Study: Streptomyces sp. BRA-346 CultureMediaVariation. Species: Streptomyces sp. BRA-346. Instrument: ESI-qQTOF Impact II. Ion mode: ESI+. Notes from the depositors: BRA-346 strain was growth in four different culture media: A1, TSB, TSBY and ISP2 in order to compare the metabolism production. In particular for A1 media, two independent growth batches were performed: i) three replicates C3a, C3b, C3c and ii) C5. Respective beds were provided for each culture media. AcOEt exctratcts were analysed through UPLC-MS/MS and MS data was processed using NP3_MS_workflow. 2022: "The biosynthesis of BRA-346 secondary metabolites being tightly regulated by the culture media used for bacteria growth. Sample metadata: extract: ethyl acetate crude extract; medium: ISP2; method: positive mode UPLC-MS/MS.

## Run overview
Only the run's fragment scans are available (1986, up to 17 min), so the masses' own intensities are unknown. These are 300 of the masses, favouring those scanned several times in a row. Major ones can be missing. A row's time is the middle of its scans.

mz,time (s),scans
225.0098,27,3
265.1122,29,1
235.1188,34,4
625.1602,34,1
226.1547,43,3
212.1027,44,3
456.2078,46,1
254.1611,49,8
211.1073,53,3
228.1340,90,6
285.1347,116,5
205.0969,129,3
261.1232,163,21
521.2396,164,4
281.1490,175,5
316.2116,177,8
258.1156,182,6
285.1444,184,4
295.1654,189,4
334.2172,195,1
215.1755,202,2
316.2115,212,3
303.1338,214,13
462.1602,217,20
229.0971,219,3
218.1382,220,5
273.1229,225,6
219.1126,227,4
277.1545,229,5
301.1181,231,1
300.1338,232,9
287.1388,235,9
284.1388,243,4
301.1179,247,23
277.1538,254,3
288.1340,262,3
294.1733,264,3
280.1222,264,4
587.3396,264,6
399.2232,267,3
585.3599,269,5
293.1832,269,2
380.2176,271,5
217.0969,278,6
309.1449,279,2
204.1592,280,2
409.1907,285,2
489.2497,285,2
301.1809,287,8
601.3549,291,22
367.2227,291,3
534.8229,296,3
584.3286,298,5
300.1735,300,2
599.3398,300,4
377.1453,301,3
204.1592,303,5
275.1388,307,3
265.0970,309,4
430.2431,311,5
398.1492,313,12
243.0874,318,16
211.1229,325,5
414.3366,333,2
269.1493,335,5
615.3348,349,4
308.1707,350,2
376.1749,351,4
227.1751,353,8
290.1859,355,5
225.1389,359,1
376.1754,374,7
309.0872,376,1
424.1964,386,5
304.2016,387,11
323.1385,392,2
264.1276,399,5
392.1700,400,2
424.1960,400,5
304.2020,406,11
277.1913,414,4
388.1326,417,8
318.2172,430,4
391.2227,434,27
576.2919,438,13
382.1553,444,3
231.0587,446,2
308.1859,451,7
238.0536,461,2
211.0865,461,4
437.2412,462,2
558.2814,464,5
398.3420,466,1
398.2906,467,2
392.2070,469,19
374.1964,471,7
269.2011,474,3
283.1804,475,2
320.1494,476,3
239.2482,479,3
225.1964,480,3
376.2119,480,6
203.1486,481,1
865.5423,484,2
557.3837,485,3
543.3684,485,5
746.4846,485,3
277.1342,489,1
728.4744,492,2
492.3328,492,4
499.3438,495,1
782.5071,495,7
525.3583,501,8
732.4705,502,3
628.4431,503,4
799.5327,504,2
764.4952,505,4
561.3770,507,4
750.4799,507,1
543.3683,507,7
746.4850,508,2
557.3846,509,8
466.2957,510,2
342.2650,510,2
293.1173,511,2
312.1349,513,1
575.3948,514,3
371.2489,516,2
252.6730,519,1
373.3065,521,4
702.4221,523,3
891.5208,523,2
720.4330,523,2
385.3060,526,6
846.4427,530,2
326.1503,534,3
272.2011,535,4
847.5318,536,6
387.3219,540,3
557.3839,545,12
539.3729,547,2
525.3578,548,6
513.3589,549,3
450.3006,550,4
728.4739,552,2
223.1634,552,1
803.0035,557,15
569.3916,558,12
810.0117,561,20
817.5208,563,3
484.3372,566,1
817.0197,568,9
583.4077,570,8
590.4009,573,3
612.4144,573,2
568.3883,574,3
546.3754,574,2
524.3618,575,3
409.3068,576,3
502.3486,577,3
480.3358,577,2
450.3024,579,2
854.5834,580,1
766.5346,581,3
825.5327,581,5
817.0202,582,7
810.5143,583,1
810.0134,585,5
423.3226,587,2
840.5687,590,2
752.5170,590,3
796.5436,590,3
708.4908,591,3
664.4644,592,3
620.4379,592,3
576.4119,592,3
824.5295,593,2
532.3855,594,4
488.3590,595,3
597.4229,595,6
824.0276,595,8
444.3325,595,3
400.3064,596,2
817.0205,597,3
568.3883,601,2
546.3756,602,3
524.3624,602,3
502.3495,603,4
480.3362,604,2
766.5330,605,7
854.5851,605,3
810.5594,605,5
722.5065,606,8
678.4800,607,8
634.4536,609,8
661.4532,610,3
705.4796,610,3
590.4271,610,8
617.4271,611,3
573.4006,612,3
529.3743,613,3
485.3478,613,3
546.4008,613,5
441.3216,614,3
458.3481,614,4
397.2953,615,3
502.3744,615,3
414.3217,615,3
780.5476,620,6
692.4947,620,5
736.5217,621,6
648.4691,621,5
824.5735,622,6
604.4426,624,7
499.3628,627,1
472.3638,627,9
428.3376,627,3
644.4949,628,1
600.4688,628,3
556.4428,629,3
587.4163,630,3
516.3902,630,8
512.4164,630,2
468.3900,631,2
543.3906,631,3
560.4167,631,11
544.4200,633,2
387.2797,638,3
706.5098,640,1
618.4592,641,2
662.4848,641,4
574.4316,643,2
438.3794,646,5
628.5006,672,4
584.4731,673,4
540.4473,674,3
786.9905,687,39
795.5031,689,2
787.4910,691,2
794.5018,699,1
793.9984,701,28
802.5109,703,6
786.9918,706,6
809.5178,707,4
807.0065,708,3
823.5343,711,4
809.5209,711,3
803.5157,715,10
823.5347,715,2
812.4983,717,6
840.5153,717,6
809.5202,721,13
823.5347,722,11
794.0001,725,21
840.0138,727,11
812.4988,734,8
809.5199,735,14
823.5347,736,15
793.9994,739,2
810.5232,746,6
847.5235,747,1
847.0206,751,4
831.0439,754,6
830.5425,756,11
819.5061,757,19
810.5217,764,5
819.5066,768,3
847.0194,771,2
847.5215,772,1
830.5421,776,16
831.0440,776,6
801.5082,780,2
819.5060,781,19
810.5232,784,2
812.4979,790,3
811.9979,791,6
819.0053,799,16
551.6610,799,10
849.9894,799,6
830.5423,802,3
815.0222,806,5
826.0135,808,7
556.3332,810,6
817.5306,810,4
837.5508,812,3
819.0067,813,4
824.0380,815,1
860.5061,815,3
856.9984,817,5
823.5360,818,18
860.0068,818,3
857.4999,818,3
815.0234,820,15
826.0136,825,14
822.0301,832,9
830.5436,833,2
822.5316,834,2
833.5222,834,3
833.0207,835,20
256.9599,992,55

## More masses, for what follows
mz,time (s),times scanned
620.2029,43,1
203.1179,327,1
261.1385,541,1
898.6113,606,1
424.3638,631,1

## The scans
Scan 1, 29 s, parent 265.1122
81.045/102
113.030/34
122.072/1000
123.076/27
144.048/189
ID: Assigned ions: 144.048 C6H10NOS+, 122.072 C6H8N3+. C12H17N4OS, seen as [M]+. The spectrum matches Thiamine, Cc1ncc(C[n+]2csc(CCO)c2C)c(=N)[nH]1 (MSI level 2). (Organoheterocyclic compounds / Diazines)

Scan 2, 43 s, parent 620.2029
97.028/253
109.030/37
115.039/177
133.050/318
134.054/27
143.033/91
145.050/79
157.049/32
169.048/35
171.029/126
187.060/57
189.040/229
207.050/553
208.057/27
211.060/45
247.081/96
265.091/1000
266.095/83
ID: Assigned ions: 265.091 C10H17O8+, 207.050 C7H11O7+, 133.050 C5H9O4+, 97.028 C5H5O2+. [M+NH4]+ of C22H34O19; a weak lead is Ribocitrin, O=C(O)CCC(CC(=O)O)(OC1OC(CO)C(OC2OC(CO)C(O)C2OC2OC(CO)C(O)C2O)C1O)C(=O)O or something close to it. Confidence 0.51. Likely class: Organooxygen compounds.
Possible structures for C22H34O19 [M+NH4]+ (probability):
  Ribocitrin, O=C(O)CCC(CC(=O)O)(OC1OC(CO)C(OC2OC(CO)C(O)C2OC2OC(CO)C(O)C2O)C1O)C(=O)O: 43%
  O=C(O)CCC(CC(=O)O)(OC1OC(CO)C(OC2OC(CO)C(O)C2O)C1OC1OC(CO)C(O)C1O)C(=O)O: 11%
  none of these: 46%

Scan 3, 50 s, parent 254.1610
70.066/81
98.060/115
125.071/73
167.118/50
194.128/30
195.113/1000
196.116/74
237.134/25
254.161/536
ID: Fragment formulas: 195.113 C10H15N2O2+, 98.060 C5H8NO+, 70.066 C4H8N+. [M+H]+ of C11H19N5O2; a weak lead is Verpacamide A, NC(N)=NCCCC1NC(=O)C2CCCN2C1=O or something close to it. Confidence 0.59. Likely class: Carboxylic acids and derivatives.

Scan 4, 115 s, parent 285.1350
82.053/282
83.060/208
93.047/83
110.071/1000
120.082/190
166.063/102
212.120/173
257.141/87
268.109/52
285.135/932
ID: Peaks explained: 268.109 C15H14N3O2+, 257.141 C14H17N4O+, 110.071 C5H8N3+, 83.060 C4H7N2+. Likely CYCLO(-HIS-PHE), O=C1NC(Cc2cnc[nH]2)C(=O)NC1Cc1ccccc1 or a close isomer (C15H16N4O2, [M+H]+). Confidence 0.71. Likely class: Carboxylic acids and derivatives.

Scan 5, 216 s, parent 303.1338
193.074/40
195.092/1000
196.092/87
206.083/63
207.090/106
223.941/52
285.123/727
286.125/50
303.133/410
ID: Mass differences fit H2O to 285.123. Fragment formulas: 285.123 C16H17N2O3+, 195.092 C13H11N2+. Tentatively Aspergillspin B, OCC(O)C(O)CC(O)c1nccc2c1[nH]c1ccccc12 (C16H18N2O4, [M+H]+). Confidence 0.62. Likely class: Harmala alkaloids.
Possible structures for C16H18N2O4 [M+H]+ (probability):
  Aspergillspin B, OCC(O)C(O)CC(O)c1nccc2c1[nH]c1ccccc12: 62%
  none of these: 38%

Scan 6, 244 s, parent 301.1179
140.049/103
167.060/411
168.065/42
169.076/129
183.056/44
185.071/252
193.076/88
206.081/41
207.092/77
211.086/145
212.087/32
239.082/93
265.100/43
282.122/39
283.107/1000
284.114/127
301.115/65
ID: Mass differences fit H2O to 283.107, C5H8O4 to 169.076. Fragments: 283.107 C16H15N2O3+, 185.071 C11H9N2O+, 167.060 C11H7N2+. Tentatively 3,4,5-trihydroxy-1-(9H-pyrido[3,4-b]indol-1-yl)pentan-1-one, O=C(CC(O)C(O)CO)c1nccc2c1[nH]c1ccccc12 (C16H16N2O4, [M+H]+). Confidence 0.57. Likely class: Harmala alkaloids.
Possible structures for C16H16N2O4 [M+H]+ (probability):
  3,4,5-trihydroxy-1-(9H-pyrido[3,4-b]indol-1-yl)pentan-1-one, O=C(CC(O)C(O)CO)c1nccc2c1[nH]c1ccccc12: 57%
  none of these: 43%

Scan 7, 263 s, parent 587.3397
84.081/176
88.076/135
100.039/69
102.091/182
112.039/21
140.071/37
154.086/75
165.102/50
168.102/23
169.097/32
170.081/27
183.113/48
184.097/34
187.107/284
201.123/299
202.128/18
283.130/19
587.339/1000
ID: Fragment formulas: 201.123 C9H17N2O3+, 187.107 C8H15N2O3+, 102.091 C5H12NO+. Neutral formula C26H46N6O9 ([M+H]+); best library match desmethylenylnocardamine, SMILES O=C1CCC(=O)N(O)CCCCCNC(=O)CCC(=O)N(O)CCCCNC(=O)CCC(=O)N(O)CCCCCN1. A positional isomer or stereoisomer could give the same spectrum. Compound class: Macrolactams.

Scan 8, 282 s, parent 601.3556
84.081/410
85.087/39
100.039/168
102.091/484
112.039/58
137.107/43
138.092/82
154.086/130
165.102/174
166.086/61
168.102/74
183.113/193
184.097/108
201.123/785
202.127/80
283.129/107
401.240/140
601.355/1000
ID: Fragments: 201.123 C9H17N2O3+, 102.091 C5H12NO+, 84.081 C5H10N+. [M+H]+ of deferrioxamine E (C27H48N6O9); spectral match. O=C1CCC(=O)N(O)CCCCCNC(=O)CCC(=O)N(O)CCCCCNC(=O)CCC(=O)N(O)CCCCCN1. (Phenylpropanoids and polyketides / Macrolactams)

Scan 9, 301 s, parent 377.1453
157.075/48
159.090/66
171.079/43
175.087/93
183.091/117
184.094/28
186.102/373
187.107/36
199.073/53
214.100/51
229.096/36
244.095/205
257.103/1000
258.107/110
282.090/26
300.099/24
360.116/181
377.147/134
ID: Fragments: 186.102 C11H12N3+, 183.091 C12H11N2+. Tentatively Riboflavin, Cc1cc2nc3c(=O)[nH]c(=O)nc-3n(CC(O)C(O)C(O)CO)c2cc1C (C17H20N4O6, [M+H]+). Confidence 0.61.
Possible structures for C17H20N4O6 [M+H]+ (probability):
  Riboflavin, Cc1cc2nc3c(=O)[nH]c(=O)nc-3n(CC(O)C(O)C(O)CO)c2cc1C: 61%
  Cc1cc(CC(O)C(O)C(O)CO)c2nc3[nH]c(=O)[nH]c(=O)c3nc2c1C: 8%
  none of these: 31%

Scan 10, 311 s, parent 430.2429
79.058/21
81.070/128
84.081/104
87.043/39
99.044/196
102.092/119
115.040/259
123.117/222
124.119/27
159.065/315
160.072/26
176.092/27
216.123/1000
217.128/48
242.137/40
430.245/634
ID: Assigned ions: 216.123 C10H18NO4+, 159.065 C7H11O4+, 123.117 C9H15+, 115.040 C5H7O3+, 99.044 C5H7O2+, 81.070 C6H9+. Likely COC(=O)CCC(=O)OCCN1C(C)(C)CC(OC(=O)CCC(=O)OC)CC1(C)C (C21H35NO8, [M+H]+). Confidence 0.78. Likely class: Carboxylic acids and derivatives.
Possible structures for C21H35NO8 [M+H]+ (probability):
  COC(=O)CCC(=O)OCCN1C(C)(C)CC(OC(=O)CCC(=O)OC)CC1(C)C: 78%
  none of these: 22%

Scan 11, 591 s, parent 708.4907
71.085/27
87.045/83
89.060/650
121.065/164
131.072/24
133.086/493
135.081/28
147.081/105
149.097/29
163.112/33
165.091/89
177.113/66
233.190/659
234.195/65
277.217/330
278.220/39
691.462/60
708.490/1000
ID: Fragments: 277.217 C18H29O2+, 233.190 C16H25O+, 147.081 C10H11O+, 133.086 C6H13O3+, 121.065 C8H9O+, 89.060 C4H9O2+. Tentatively Octoxynol-11, CC(C)(C)CC(C)(C)c1ccc(OCCOCCOCCOCCOCCOCCOCCOCCOCCOCCOCCO)cc1 (C36H66O12, [M+NH4]+). Confidence 0.57.
Possible structures for C36H66O12 [M+NH4]+ (probability):
  Octoxynol-11, CC(C)(C)CC(C)(C)c1ccc(OCCOCCOCCOCCOCCOCCOCCOCCOCCOCCOCCO)cc1: 57%
  CCCCCCCCc1ccc(OCCOCCOCCOCCOCCOCCOCCOCCOCCOCCOCCO)cc1: 8%
  none of these: 35%

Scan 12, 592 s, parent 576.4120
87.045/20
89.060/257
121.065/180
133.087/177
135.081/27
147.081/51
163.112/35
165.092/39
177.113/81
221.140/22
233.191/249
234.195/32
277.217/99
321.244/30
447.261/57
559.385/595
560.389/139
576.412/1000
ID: Mass differences fit NH3 to 559.385. Assigned product ions: 559.385 C30H55O9+, 277.217 C18H29O2+, 233.191 C16H25O+, 133.087 C6H13O3+, 121.065 C8H9O+, 89.060 C4H9O2+. Likely Anapoe-X-114, CC(C)(C)CC(C)(C)c1ccc(OCCOCCOCCOCCOCCOCCOCCOCCO)cc1 (C30H54O9, [M+NH4]+). Confidence 0.74. Likely class: Benzene and substituted derivatives.
Possible structures for C30H54O9 [M+NH4]+ (probability):
  Anapoe-X-114, CC(C)(C)CC(C)(C)c1ccc(OCCOCCOCCOCCOCCOCCOCCOCCO)cc1: 74%
  CCCCCCCCc1ccc(OCCOCCOCCOCCOCCOCCOCCOCCO)cc1: 4%
  none of these: 22%

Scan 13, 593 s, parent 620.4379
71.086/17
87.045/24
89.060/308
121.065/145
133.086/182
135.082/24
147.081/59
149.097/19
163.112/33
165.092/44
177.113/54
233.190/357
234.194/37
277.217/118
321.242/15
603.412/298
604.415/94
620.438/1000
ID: Mass differences fit NH3 to 603.412. Fragments: 603.412 C32H59O10+, 277.217 C18H29O2+, 233.190 C16H25O+, 133.086 C6H13O3+, 121.065 C8H9O+, 89.060 C4H9O2+. Tentatively Igepal CA, CC(C)(C)CC(C)(C)c1ccc(OCCOCCOCCOCCOCCOCCOCCOCCOCCO)cc1 (C32H58O10, [M+NH4]+). Confidence 0.58. Likely class: Benzene and substituted derivatives.
Possible structures for C32H58O10 [M+NH4]+ (probability):
  Igepal CA, CC(C)(C)CC(C)(C)c1ccc(OCCOCCOCCOCCOCCOCCOCCOCCOCCO)cc1: 58%
  CCCCCCCCc1ccc(OCCOCCOCCOCCOCCOCCOCCOCCOCCO)cc1: 13%
  none of these: 29%

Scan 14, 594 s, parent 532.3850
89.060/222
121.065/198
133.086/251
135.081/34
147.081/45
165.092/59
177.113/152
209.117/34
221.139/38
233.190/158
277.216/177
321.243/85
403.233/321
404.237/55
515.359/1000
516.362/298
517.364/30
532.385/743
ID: Mass differences fit NH3 to 515.359. Assigned ions: 515.359 C28H51O8+, 403.233 C20H35O8+, 277.216 C18H29O2+, 121.065 C8H9O+. Likely CC(C)(C)CC(C)(C)c1ccc(OCCOCCOCCOCCOCCOCCOCCO)cc1 (C28H50O8, [M+NH4]+). Confidence 0.76. Likely class: Benzene and substituted derivatives.
Possible structures for C28H50O8 [M+NH4]+ (probability):
  CC(C)(C)CC(C)(C)c1ccc(OCCOCCOCCOCCOCCOCCOCCO)cc1: 76%
  CCCCCC(C)(C)c1ccc(OCCOCCOCCOCCOCCOCCOCCO)cc1: 4%
  none of these: 20%

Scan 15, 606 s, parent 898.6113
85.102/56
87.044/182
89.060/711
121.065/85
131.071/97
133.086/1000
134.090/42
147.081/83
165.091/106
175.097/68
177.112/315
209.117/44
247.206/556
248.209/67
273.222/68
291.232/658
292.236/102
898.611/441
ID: Assigned product ions: 291.232 C19H31O2+, 247.206 C17H27O+, 133.086 C6H13O3+, 89.060 C4H9O2+. [M+NH4]+ of C45H84O16; a weak lead is CCCCCCCCCc1ccc(OCCOCCOCCOCCOCCOCCOCCOCCOCCOCCOCCOCCOCCOCCOCCO)cc1 or something close to it. Confidence 0.52.
Possible structures for C45H84O16 [M+NH4]+ (probability):
  CCCCCCCCCc1ccc(OCCOCCOCCOCCOCCOCCOCCOCCOCCOCCOCCOCCOCCOCCOCCO)cc1: 39%
  CCC(C)CCC(CC)c1ccc(OCCOCCOCCOCCOCCOCCOCCOCCOCCOCCOCCOCCOCCOCCOCCO)cc1: 4%
  none of these: 57%

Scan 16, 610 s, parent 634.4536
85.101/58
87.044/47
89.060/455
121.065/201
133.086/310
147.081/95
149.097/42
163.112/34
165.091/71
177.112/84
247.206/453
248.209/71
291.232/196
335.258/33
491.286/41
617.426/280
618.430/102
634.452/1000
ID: The precursor loses H3N (ammonia) to 617.426. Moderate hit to Nonoxynol-9, CCCCCCCCCc1ccc(OCCOCCOCCOCCOCCOCCOCCOCCOCCO)cc1; C33H60O10 as [M+NH4]+. The formula is firmer than the structure. Compound class: Benzenoids > Phenol ethers.

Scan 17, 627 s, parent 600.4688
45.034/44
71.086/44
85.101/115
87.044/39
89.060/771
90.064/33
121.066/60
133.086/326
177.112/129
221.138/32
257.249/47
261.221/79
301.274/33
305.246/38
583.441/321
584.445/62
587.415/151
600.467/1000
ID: Losses: H3N (ammonia) to 583.441. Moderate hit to Polidocanol, CCCCCCCCCCCCOCCOCCOCCOCCOCCOCCOCCOCCOCCO; C30H62O10 as [M+NH4]+. The formula is firmer than the structure. Chain isomers are possible. Belongs to Organic oxygen compounds / Organooxygen compounds.

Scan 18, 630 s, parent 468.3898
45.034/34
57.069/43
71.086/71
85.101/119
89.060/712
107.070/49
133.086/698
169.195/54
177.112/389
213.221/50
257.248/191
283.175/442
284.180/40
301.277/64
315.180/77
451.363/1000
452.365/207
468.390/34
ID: Mass differences fit NH3 to 451.363. Fragment formulas: 451.363 C24H51O7+, 283.175 C12H27O7+, 257.248 C16H33O2+, 169.195 C12H25+, 85.101 C6H13+, 71.086 C5H11+. [M+NH4]+ of C24H50O7; a weak lead is Hexaethylene glycol monododecyl ether, CCCCCCCCCCCCOCCOCCOCCOCCOCCOCCO or something close to it. Confidence 0.70. Likely class: Organooxygen compounds.

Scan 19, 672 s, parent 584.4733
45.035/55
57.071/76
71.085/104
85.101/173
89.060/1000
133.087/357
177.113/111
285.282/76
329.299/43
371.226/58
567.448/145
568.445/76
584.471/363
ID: Mass differences fit NH3 to 567.448. Fragment formulas: 133.087 C6H13O3+, 89.060 C4H9O2+. Likely CCCCCCCCCCCCCCOCCOCCOCCOCCOCCOCCOCCOCCO or a close isomer (C30H62O9, [M+NH4]+). Confidence 0.70. Likely class: Organooxygen compounds.

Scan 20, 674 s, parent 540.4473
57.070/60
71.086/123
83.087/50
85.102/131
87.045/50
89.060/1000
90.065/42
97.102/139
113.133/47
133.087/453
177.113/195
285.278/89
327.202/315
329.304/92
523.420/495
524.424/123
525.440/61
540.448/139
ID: Mass differences fit NH3 to 523.420. Fragment formulas: 523.420 C28H59O8+, 327.202 C14H31O8+. [M+NH4]+ of C28H58O8; a weak lead is CCCCCCCCCCCCCCOCCOCCOCCOCCOCCOCCOCCO or something close to it. Confidence 0.58. Likely class: Organooxygen compounds.

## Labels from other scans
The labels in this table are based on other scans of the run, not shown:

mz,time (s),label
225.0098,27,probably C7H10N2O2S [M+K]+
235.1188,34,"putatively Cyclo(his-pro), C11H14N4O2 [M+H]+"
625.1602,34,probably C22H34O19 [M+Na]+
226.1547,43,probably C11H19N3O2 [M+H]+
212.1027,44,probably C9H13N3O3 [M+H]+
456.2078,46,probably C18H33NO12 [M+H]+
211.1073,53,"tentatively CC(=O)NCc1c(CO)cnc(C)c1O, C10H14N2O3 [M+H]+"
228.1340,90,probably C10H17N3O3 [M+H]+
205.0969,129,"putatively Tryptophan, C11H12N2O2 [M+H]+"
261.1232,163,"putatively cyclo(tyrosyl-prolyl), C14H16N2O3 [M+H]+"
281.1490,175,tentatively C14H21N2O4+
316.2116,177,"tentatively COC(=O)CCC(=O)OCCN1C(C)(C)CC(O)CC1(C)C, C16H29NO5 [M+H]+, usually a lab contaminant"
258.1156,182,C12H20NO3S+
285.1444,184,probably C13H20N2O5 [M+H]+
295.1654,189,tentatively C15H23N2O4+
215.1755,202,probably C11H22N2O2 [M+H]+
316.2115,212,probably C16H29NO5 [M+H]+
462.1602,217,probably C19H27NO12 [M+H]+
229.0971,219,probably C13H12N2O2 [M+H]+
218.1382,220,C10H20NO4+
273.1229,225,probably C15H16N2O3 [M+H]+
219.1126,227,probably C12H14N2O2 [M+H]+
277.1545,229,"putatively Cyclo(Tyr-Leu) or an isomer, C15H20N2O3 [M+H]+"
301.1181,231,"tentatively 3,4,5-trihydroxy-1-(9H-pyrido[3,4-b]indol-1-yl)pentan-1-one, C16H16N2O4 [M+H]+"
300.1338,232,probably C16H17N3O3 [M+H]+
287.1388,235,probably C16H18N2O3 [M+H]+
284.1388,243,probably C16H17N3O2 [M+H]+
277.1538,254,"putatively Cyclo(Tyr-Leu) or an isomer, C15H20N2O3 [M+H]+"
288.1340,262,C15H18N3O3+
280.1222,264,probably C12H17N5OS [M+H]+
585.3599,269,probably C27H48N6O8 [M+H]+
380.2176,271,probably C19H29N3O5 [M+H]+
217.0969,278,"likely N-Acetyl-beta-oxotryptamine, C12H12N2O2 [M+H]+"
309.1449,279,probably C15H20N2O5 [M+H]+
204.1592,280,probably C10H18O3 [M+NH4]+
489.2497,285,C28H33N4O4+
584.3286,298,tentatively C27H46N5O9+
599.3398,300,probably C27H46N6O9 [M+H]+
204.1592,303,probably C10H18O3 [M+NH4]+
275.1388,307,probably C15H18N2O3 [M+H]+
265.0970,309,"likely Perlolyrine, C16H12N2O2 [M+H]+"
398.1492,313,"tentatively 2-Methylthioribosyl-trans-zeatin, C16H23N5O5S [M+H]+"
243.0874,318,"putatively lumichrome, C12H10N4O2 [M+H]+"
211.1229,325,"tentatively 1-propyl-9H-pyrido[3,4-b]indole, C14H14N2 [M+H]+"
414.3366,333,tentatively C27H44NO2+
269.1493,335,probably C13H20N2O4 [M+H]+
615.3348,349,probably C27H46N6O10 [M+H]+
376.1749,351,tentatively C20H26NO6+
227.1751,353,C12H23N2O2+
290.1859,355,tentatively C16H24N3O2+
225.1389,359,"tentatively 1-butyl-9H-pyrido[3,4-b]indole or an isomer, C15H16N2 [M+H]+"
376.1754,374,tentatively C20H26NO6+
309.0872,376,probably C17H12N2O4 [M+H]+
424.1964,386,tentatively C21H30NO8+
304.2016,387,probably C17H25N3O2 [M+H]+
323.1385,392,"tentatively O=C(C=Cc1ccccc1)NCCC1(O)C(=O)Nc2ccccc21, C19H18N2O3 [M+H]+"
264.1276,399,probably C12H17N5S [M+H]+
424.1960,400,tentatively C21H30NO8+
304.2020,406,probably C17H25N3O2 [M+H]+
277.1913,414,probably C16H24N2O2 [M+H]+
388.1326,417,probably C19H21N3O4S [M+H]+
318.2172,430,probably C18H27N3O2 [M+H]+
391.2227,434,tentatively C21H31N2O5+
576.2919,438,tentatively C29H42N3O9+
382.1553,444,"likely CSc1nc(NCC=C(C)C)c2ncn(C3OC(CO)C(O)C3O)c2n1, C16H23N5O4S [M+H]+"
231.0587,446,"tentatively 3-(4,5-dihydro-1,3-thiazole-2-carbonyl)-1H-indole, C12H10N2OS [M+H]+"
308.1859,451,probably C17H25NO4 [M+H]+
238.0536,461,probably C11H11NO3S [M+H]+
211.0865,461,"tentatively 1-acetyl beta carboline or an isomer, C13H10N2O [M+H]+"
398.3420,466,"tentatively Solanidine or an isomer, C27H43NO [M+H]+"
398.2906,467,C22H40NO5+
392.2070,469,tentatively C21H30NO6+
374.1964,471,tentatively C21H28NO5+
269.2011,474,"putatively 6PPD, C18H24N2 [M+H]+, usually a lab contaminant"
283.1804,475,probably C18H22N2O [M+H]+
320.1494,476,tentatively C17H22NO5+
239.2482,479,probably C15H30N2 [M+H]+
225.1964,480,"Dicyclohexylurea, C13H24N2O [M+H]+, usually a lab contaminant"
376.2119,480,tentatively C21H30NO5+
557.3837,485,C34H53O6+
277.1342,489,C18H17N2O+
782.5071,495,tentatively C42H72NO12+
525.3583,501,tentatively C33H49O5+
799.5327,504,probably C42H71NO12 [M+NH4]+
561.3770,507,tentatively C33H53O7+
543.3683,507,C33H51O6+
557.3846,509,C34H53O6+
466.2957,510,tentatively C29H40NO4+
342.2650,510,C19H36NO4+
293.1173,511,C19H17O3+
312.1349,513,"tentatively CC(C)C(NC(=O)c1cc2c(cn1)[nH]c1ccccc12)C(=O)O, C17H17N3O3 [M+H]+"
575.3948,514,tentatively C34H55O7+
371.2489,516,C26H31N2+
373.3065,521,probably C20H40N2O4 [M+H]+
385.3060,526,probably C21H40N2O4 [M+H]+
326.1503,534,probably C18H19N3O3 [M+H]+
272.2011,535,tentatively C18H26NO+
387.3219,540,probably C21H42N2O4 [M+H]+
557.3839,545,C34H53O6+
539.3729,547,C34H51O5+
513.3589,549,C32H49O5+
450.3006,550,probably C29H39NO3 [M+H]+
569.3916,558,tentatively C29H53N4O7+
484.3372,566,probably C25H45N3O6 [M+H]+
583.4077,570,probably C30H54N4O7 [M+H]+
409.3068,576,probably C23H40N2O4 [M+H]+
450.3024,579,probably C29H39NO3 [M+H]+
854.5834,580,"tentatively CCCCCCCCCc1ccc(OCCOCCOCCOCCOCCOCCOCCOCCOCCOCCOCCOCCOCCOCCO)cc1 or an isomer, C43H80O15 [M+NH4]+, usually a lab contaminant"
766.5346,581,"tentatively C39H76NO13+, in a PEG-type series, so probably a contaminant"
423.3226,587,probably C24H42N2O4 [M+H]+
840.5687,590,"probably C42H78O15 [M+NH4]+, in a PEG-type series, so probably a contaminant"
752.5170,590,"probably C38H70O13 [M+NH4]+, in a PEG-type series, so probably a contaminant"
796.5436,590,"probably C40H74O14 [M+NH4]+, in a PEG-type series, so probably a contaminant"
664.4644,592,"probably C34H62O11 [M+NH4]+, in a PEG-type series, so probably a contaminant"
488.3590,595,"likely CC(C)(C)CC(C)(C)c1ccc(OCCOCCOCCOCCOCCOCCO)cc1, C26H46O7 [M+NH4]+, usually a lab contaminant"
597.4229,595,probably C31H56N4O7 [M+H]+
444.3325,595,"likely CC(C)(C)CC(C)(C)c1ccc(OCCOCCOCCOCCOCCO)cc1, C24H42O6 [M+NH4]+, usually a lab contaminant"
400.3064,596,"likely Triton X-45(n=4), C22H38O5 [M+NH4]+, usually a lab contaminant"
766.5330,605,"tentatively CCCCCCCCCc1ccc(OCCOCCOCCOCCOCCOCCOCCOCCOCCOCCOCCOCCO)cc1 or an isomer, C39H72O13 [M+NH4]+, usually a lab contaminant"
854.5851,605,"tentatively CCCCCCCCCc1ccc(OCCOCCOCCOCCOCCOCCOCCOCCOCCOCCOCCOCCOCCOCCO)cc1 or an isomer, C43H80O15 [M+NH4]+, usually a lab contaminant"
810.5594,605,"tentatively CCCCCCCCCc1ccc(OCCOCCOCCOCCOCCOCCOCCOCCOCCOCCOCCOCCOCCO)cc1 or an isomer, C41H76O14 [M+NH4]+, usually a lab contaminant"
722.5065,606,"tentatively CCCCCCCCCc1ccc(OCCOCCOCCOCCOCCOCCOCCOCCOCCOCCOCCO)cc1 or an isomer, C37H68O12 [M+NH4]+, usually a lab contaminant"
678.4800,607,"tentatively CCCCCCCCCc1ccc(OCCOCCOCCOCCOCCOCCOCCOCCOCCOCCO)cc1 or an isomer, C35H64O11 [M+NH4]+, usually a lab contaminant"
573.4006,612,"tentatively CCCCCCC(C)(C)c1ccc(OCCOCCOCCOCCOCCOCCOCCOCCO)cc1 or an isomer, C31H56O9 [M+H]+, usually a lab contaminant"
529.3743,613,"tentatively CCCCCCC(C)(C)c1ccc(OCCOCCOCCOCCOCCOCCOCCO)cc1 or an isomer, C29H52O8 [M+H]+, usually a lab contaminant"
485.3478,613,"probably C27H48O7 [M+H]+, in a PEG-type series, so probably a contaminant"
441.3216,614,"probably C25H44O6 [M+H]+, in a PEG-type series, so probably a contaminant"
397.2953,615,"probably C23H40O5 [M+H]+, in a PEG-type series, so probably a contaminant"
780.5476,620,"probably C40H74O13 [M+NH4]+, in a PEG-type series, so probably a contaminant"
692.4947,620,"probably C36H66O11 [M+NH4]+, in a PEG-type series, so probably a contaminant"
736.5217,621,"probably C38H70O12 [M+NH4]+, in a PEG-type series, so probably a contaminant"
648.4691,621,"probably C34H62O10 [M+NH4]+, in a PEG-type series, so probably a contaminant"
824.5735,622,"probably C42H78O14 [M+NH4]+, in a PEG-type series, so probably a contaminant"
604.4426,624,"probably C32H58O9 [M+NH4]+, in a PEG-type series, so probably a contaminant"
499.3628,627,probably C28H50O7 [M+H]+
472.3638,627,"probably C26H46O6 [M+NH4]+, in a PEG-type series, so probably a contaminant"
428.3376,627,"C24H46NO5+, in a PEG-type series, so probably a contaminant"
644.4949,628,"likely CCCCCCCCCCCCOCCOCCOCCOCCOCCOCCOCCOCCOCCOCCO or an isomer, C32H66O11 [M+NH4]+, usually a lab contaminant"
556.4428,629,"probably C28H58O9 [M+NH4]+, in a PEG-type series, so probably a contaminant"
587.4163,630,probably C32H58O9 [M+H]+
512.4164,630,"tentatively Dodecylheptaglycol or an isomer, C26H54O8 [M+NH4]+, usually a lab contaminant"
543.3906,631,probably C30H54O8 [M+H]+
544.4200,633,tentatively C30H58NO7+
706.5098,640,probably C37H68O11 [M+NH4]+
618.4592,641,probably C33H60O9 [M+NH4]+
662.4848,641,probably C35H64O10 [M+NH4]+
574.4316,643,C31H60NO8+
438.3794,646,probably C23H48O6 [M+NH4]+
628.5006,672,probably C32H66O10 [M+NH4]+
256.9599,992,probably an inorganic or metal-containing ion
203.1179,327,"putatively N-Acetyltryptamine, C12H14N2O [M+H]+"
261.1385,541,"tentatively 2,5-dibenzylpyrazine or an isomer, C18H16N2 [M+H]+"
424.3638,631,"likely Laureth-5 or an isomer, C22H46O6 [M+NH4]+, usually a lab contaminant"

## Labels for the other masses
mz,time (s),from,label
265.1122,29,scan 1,"putatively Thiamine, C12H17N4OS [M]+"
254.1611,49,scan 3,"tentatively Verpacamide A or an isomer, C11H19N5O2 [M+H]+"
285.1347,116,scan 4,"likely CYCLO(-HIS-PHE) or an isomer, C15H16N4O2 [M+H]+"
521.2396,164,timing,probably [2M+H]+ of the molecule that gives 261.1232 (putatively cyclo(tyrosyl-prolyl))
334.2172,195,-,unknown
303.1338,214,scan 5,"tentatively Aspergillspin B, C16H18N2O4 [M+H]+"
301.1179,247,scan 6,"tentatively 3,4,5-trihydroxy-1-(9H-pyrido[3,4-b]indol-1-yl)pentan-1-one, C16H16N2O4 [M+H]+"
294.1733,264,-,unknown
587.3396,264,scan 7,"putatively desmethylenylnocardamine, C26H46N6O9 [M+H]+"
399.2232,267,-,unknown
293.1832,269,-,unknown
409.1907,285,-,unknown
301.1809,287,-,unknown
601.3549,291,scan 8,"putatively deferrioxamine E, C27H48N6O9 [M+H]+"
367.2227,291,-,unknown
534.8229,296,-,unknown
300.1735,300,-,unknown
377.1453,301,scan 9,"tentatively Riboflavin, C17H20N4O6 [M+H]+"
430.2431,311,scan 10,"likely COC(=O)CCC(=O)OCCN1C(C)(C)CC(OC(=O)CCC(=O)OC)CC1(C)C, C21H35NO8 [M+H]+, usually a lab contaminant"
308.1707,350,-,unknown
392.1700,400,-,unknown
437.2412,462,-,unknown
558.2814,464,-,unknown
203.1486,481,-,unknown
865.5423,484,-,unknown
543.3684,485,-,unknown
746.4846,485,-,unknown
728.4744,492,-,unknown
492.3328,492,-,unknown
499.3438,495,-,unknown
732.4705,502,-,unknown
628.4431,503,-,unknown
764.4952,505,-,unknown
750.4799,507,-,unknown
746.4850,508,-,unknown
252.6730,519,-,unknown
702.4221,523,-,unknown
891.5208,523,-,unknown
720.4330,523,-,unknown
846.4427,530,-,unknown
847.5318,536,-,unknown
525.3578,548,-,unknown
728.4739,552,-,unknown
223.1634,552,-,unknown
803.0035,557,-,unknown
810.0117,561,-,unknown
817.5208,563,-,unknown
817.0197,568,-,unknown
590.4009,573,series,"probably an ethoxylated polymer, in a series with steps of C2H4O"
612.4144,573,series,"probably an ethoxylated polymer, in a series with steps of C2H4O"
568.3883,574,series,"probably an ethoxylated polymer, in a series with steps of C2H4O"
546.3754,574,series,"probably an ethoxylated polymer, in a series with steps of C2H4O"
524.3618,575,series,"probably an ethoxylated polymer, in a series with steps of C2H4O"
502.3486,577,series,"probably an ethoxylated polymer, in a series with steps of C2H4O"
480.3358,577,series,"probably an ethoxylated polymer, in a series with steps of C2H4O"
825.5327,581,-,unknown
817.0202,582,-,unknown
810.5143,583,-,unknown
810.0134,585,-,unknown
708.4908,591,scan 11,"tentatively Octoxynol-11, C36H66O12 [M+NH4]+, usually a lab contaminant"
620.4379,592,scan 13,"tentatively Igepal CA, C32H58O10 [M+NH4]+, usually a lab contaminant"
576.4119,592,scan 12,"likely Anapoe-X-114, C30H54O9 [M+NH4]+, usually a lab contaminant"
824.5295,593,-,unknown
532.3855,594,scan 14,"likely CC(C)(C)CC(C)(C)c1ccc(OCCOCCOCCOCCOCCOCCOCCO)cc1, C28H50O8 [M+NH4]+, usually a lab contaminant"
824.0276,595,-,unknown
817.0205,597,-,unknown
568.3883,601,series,"probably an ethoxylated polymer, in a series with steps of C2H4O"
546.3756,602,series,"probably an ethoxylated polymer, in a series with steps of C2H4O"
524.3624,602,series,"probably an ethoxylated polymer, in a series with steps of C2H4O"
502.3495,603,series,"probably an ethoxylated polymer, in a series with steps of C2H4O"
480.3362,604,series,"probably an ethoxylated polymer, in a series with steps of C2H4O"
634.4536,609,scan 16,"tentatively Nonoxynol-9 or an isomer, C33H60O10 [M+NH4]+, usually a lab contaminant"
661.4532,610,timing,"probably [M+H]+ of the molecule that gives 678.4800 (C35H64O11), usually a lab contaminant"
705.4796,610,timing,"probably [M+H]+ of the molecule that gives 722.5065 (C37H68O12), usually a lab contaminant"
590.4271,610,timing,"probably [M+NH4]+ of the molecule that gives 573.4006 (C31H56O9), usually a lab contaminant"
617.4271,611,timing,"probably [M+H]+ of the molecule that gives 634.4536 (tentatively Nonoxynol-9 or an isomer), usually a lab contaminant"
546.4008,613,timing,"probably [M+NH4]+ of the molecule that gives 529.3743 (C29H52O8), usually a lab contaminant"
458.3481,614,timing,"probably [M+NH4]+ of the molecule that gives 441.3216 (C25H44O6), in a PEG-type series, so probably a contaminant"
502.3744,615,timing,"probably [M+NH4]+ of the molecule that gives 485.3478 (C27H48O7), in a PEG-type series, so probably a contaminant"
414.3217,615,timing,"probably [M+NH4]+ of the molecule that gives 397.2953 (C23H40O5), in a PEG-type series, so probably a contaminant"
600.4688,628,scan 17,"tentatively Polidocanol or an isomer, C30H62O10 [M+NH4]+, usually a lab contaminant"
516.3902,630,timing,probably [M+NH4]+ of the molecule that gives 499.3628 (C28H50O7)
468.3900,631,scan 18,"tentatively Hexaethylene glycol monododecyl ether or an isomer, C24H50O7 [M+NH4]+, usually a lab contaminant"
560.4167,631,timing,probably [M+NH4]+ of the molecule that gives 543.3906 (C30H54O8)
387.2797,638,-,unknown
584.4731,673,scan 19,"likely CCCCCCCCCCCCCCOCCOCCOCCOCCOCCOCCOCCOCCO or an isomer, C30H62O9 [M+NH4]+, usually a lab contaminant"
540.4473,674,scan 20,"tentatively CCCCCCCCCCCCCCOCCOCCOCCOCCOCCOCCOCCO or an isomer, C28H58O8 [M+NH4]+, usually a lab contaminant"
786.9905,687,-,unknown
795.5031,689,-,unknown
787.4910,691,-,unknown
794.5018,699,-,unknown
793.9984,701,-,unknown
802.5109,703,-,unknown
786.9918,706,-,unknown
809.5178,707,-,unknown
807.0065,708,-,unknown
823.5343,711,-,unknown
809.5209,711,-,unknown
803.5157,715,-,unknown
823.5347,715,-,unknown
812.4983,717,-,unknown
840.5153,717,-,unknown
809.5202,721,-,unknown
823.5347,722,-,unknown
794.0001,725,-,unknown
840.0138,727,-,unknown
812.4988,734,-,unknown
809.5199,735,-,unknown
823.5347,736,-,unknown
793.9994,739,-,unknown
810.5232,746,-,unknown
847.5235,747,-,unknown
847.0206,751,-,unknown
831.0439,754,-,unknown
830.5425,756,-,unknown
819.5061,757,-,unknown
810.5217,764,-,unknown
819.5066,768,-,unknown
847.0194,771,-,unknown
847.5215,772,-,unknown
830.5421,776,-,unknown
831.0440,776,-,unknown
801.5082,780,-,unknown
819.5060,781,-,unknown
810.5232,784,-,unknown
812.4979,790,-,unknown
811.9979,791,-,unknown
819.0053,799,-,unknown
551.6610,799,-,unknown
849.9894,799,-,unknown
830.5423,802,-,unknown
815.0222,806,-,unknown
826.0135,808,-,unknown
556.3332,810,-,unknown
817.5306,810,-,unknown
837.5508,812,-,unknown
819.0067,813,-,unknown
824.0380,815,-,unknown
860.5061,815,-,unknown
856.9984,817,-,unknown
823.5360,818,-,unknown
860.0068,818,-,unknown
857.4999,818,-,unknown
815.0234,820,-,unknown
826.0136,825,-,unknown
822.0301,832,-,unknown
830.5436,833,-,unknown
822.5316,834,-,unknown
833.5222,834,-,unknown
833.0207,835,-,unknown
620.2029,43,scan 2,"tentatively Ribocitrin or an isomer, C22H34O19 [M+NH4]+"
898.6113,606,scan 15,"tentatively CCCCCCCCCc1ccc(OCCOCCOCCOCCOCCOCCOCCOCCOCCOCCOCCOCCOCCOCCOCCO)cc1 or an isomer, C45H84O16 [M+NH4]+, usually a lab contaminant"

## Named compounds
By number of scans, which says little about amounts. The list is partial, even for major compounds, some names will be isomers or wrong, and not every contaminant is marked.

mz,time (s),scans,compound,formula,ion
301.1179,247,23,"tentatively 3,4,5-trihydroxy-1-(9H-pyrido[3,4-b]indol-1-yl)pentan-1-one",C16H16N2O4,[M+H]+
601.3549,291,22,putatively deferrioxamine E,C27H48N6O9,[M+H]+
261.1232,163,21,putatively cyclo(tyrosyl-prolyl),C14H16N2O3,[M+H]+
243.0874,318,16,putatively lumichrome,C12H10N4O2,[M+H]+
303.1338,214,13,tentatively Aspergillspin B,C16H18N2O4,[M+H]+
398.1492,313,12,tentatively 2-Methylthioribosyl-trans-zeatin,C16H23N5O5S,[M+H]+
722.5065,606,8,"tentatively CCCCCCCCCc1ccc(OCCOCCOCCOCCOCCOCCOCCOCCOCCOCCOCCO)cc1 or an isomer, usually a lab contaminant",C37H68O12,[M+NH4]+
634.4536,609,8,"tentatively Nonoxynol-9 or an isomer, usually a lab contaminant",C33H60O10,[M+NH4]+
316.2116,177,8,"tentatively COC(=O)CCC(=O)OCCN1C(C)(C)CC(O)CC1(C)C, usually a lab contaminant",C16H29NO5,[M+H]+
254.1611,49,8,tentatively Verpacamide A or an isomer,C11H19N5O2,[M+H]+
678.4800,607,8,"tentatively CCCCCCCCCc1ccc(OCCOCCOCCOCCOCCOCCOCCOCCOCCOCCO)cc1 or an isomer, usually a lab contaminant",C35H64O11,[M+NH4]+
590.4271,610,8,"tentatively CCCCCCC(C)(C)c1ccc(OCCOCCOCCOCCOCCOCCOCCOCCO)cc1 or an isomer, usually a lab contaminant",C31H56O9,probably [M+NH4]+
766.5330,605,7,"tentatively CCCCCCCCCc1ccc(OCCOCCOCCOCCOCCOCCOCCOCCOCCOCCOCCOCCO)cc1 or an isomer, usually a lab contaminant",C39H72O13,[M+NH4]+
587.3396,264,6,putatively desmethylenylnocardamine,C26H46N6O9,[M+H]+
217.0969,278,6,likely N-Acetyl-beta-oxotryptamine,C12H12N2O2,[M+H]+
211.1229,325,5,"tentatively 1-propyl-9H-pyrido[3,4-b]indole",C14H14N2,[M+H]+
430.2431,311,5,"likely COC(=O)CCC(=O)OCCN1C(C)(C)CC(OC(=O)CCC(=O)OC)CC1(C)C, usually a lab contaminant",C21H35NO8,[M+H]+
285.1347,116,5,likely CYCLO(-HIS-PHE) or an isomer,C15H16N4O2,[M+H]+
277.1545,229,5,putatively Cyclo(Tyr-Leu) or an isomer,C15H20N2O3,[M+H]+
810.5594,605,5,"tentatively CCCCCCCCCc1ccc(OCCOCCOCCOCCOCCOCCOCCOCCOCCOCCOCCOCCOCCO)cc1 or an isomer, usually a lab contaminant",C41H76O14,[M+NH4]+
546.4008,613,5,"tentatively CCCCCCC(C)(C)c1ccc(OCCOCCOCCOCCOCCOCCOCCO)cc1 or an isomer, usually a lab contaminant",C29H52O8,probably [M+NH4]+
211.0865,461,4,tentatively 1-acetyl beta carboline or an isomer,C13H10N2O,[M+H]+
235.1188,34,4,putatively Cyclo(his-pro),C11H14N4O2,[M+H]+
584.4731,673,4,"likely CCCCCCCCCCCCCCOCCOCCOCCOCCOCCOCCOCCOCCO or an isomer, usually a lab contaminant",C30H62O9,[M+NH4]+
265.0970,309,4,likely Perlolyrine,C16H12N2O2,[M+H]+
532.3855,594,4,"likely CC(C)(C)CC(C)(C)c1ccc(OCCOCCOCCOCCOCCOCCOCCO)cc1, usually a lab contaminant",C28H50O8,[M+NH4]+
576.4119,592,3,"likely Anapoe-X-114, usually a lab contaminant",C30H54O9,[M+NH4]+
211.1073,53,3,tentatively CC(=O)NCc1c(CO)cnc(C)c1O,C10H14N2O3,[M+H]+
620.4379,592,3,"tentatively Igepal CA, usually a lab contaminant",C32H58O10,[M+NH4]+
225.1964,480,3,"Dicyclohexylurea, usually a lab contaminant",C13H24N2O,[M+H]+
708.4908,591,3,"tentatively Octoxynol-11, usually a lab contaminant",C36H66O12,[M+NH4]+
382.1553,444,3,likely CSc1nc(NCC=C(C)C)c2ncn(C3OC(CO)C(O)C3O)c2n1,C16H23N5O4S,[M+H]+
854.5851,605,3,"tentatively CCCCCCCCCc1ccc(OCCOCCOCCOCCOCCOCCOCCOCCOCCOCCOCCOCCOCCOCCO)cc1 or an isomer, usually a lab contaminant",C43H80O15,[M+NH4]+
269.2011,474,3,"putatively 6PPD, usually a lab contaminant",C18H24N2,[M+H]+
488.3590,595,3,"likely CC(C)(C)CC(C)(C)c1ccc(OCCOCCOCCOCCOCCOCCO)cc1, usually a lab contaminant",C26H46O7,[M+NH4]+
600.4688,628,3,"tentatively Polidocanol or an isomer, usually a lab contaminant",C30H62O10,[M+NH4]+
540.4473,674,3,"tentatively CCCCCCCCCCCCCCOCCOCCOCCOCCOCCOCCOCCO or an isomer, usually a lab contaminant",C28H58O8,[M+NH4]+
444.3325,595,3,"likely CC(C)(C)CC(C)(C)c1ccc(OCCOCCOCCOCCOCCO)cc1, usually a lab contaminant",C24H42O6,[M+NH4]+
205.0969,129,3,putatively Tryptophan,C11H12N2O2,[M+H]+
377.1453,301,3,tentatively Riboflavin,C17H20N4O6,[M+H]+
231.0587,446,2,"tentatively 3-(4,5-dihydro-1,3-thiazole-2-carbonyl)-1H-indole",C12H10N2OS,[M+H]+
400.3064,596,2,"likely Triton X-45(n=4), usually a lab contaminant",C22H38O5,[M+NH4]+
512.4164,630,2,"tentatively Dodecylheptaglycol or an isomer, usually a lab contaminant",C26H54O8,[M+NH4]+
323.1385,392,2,tentatively O=C(C=Cc1ccccc1)NCCC1(O)C(=O)Nc2ccccc21,C19H18N2O3,[M+H]+
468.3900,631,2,"tentatively Hexaethylene glycol monododecyl ether or an isomer, usually a lab contaminant",C24H50O7,[M+NH4]+
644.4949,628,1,"likely CCCCCCCCCCCCOCCOCCOCCOCCOCCOCCOCCOCCOCCOCCO or an isomer, usually a lab contaminant",C32H66O11,[M+NH4]+
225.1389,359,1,"tentatively 1-butyl-9H-pyrido[3,4-b]indole or an isomer",C15H16N2,[M+H]+
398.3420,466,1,tentatively Solanidine or an isomer,C27H43NO,[M+H]+
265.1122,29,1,putatively Thiamine,C12H17N4OS,[M]+
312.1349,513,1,tentatively CC(C)C(NC(=O)c1cc2c(cn1)[nH]c1ccccc12)C(=O)O,C17H17N3O3,[M+H]+
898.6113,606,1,"tentatively CCCCCCCCCc1ccc(OCCOCCOCCOCCOCCOCCOCCOCCOCCOCCOCCOCCOCCOCCOCCO)cc1 or an isomer, usually a lab contaminant",C45H84O16,[M+NH4]+
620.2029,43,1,tentatively Ribocitrin or an isomer,C22H34O19,[M+NH4]+
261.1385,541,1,"tentatively 2,5-dibenzylpyrazine or an isomer",C18H16N2,[M+H]+
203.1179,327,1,putatively N-Acetyltryptamine,C12H14N2O,[M+H]+
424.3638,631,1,"likely Laureth-5 or an isomer, usually a lab contaminant",C22H46O6,[M+NH4]+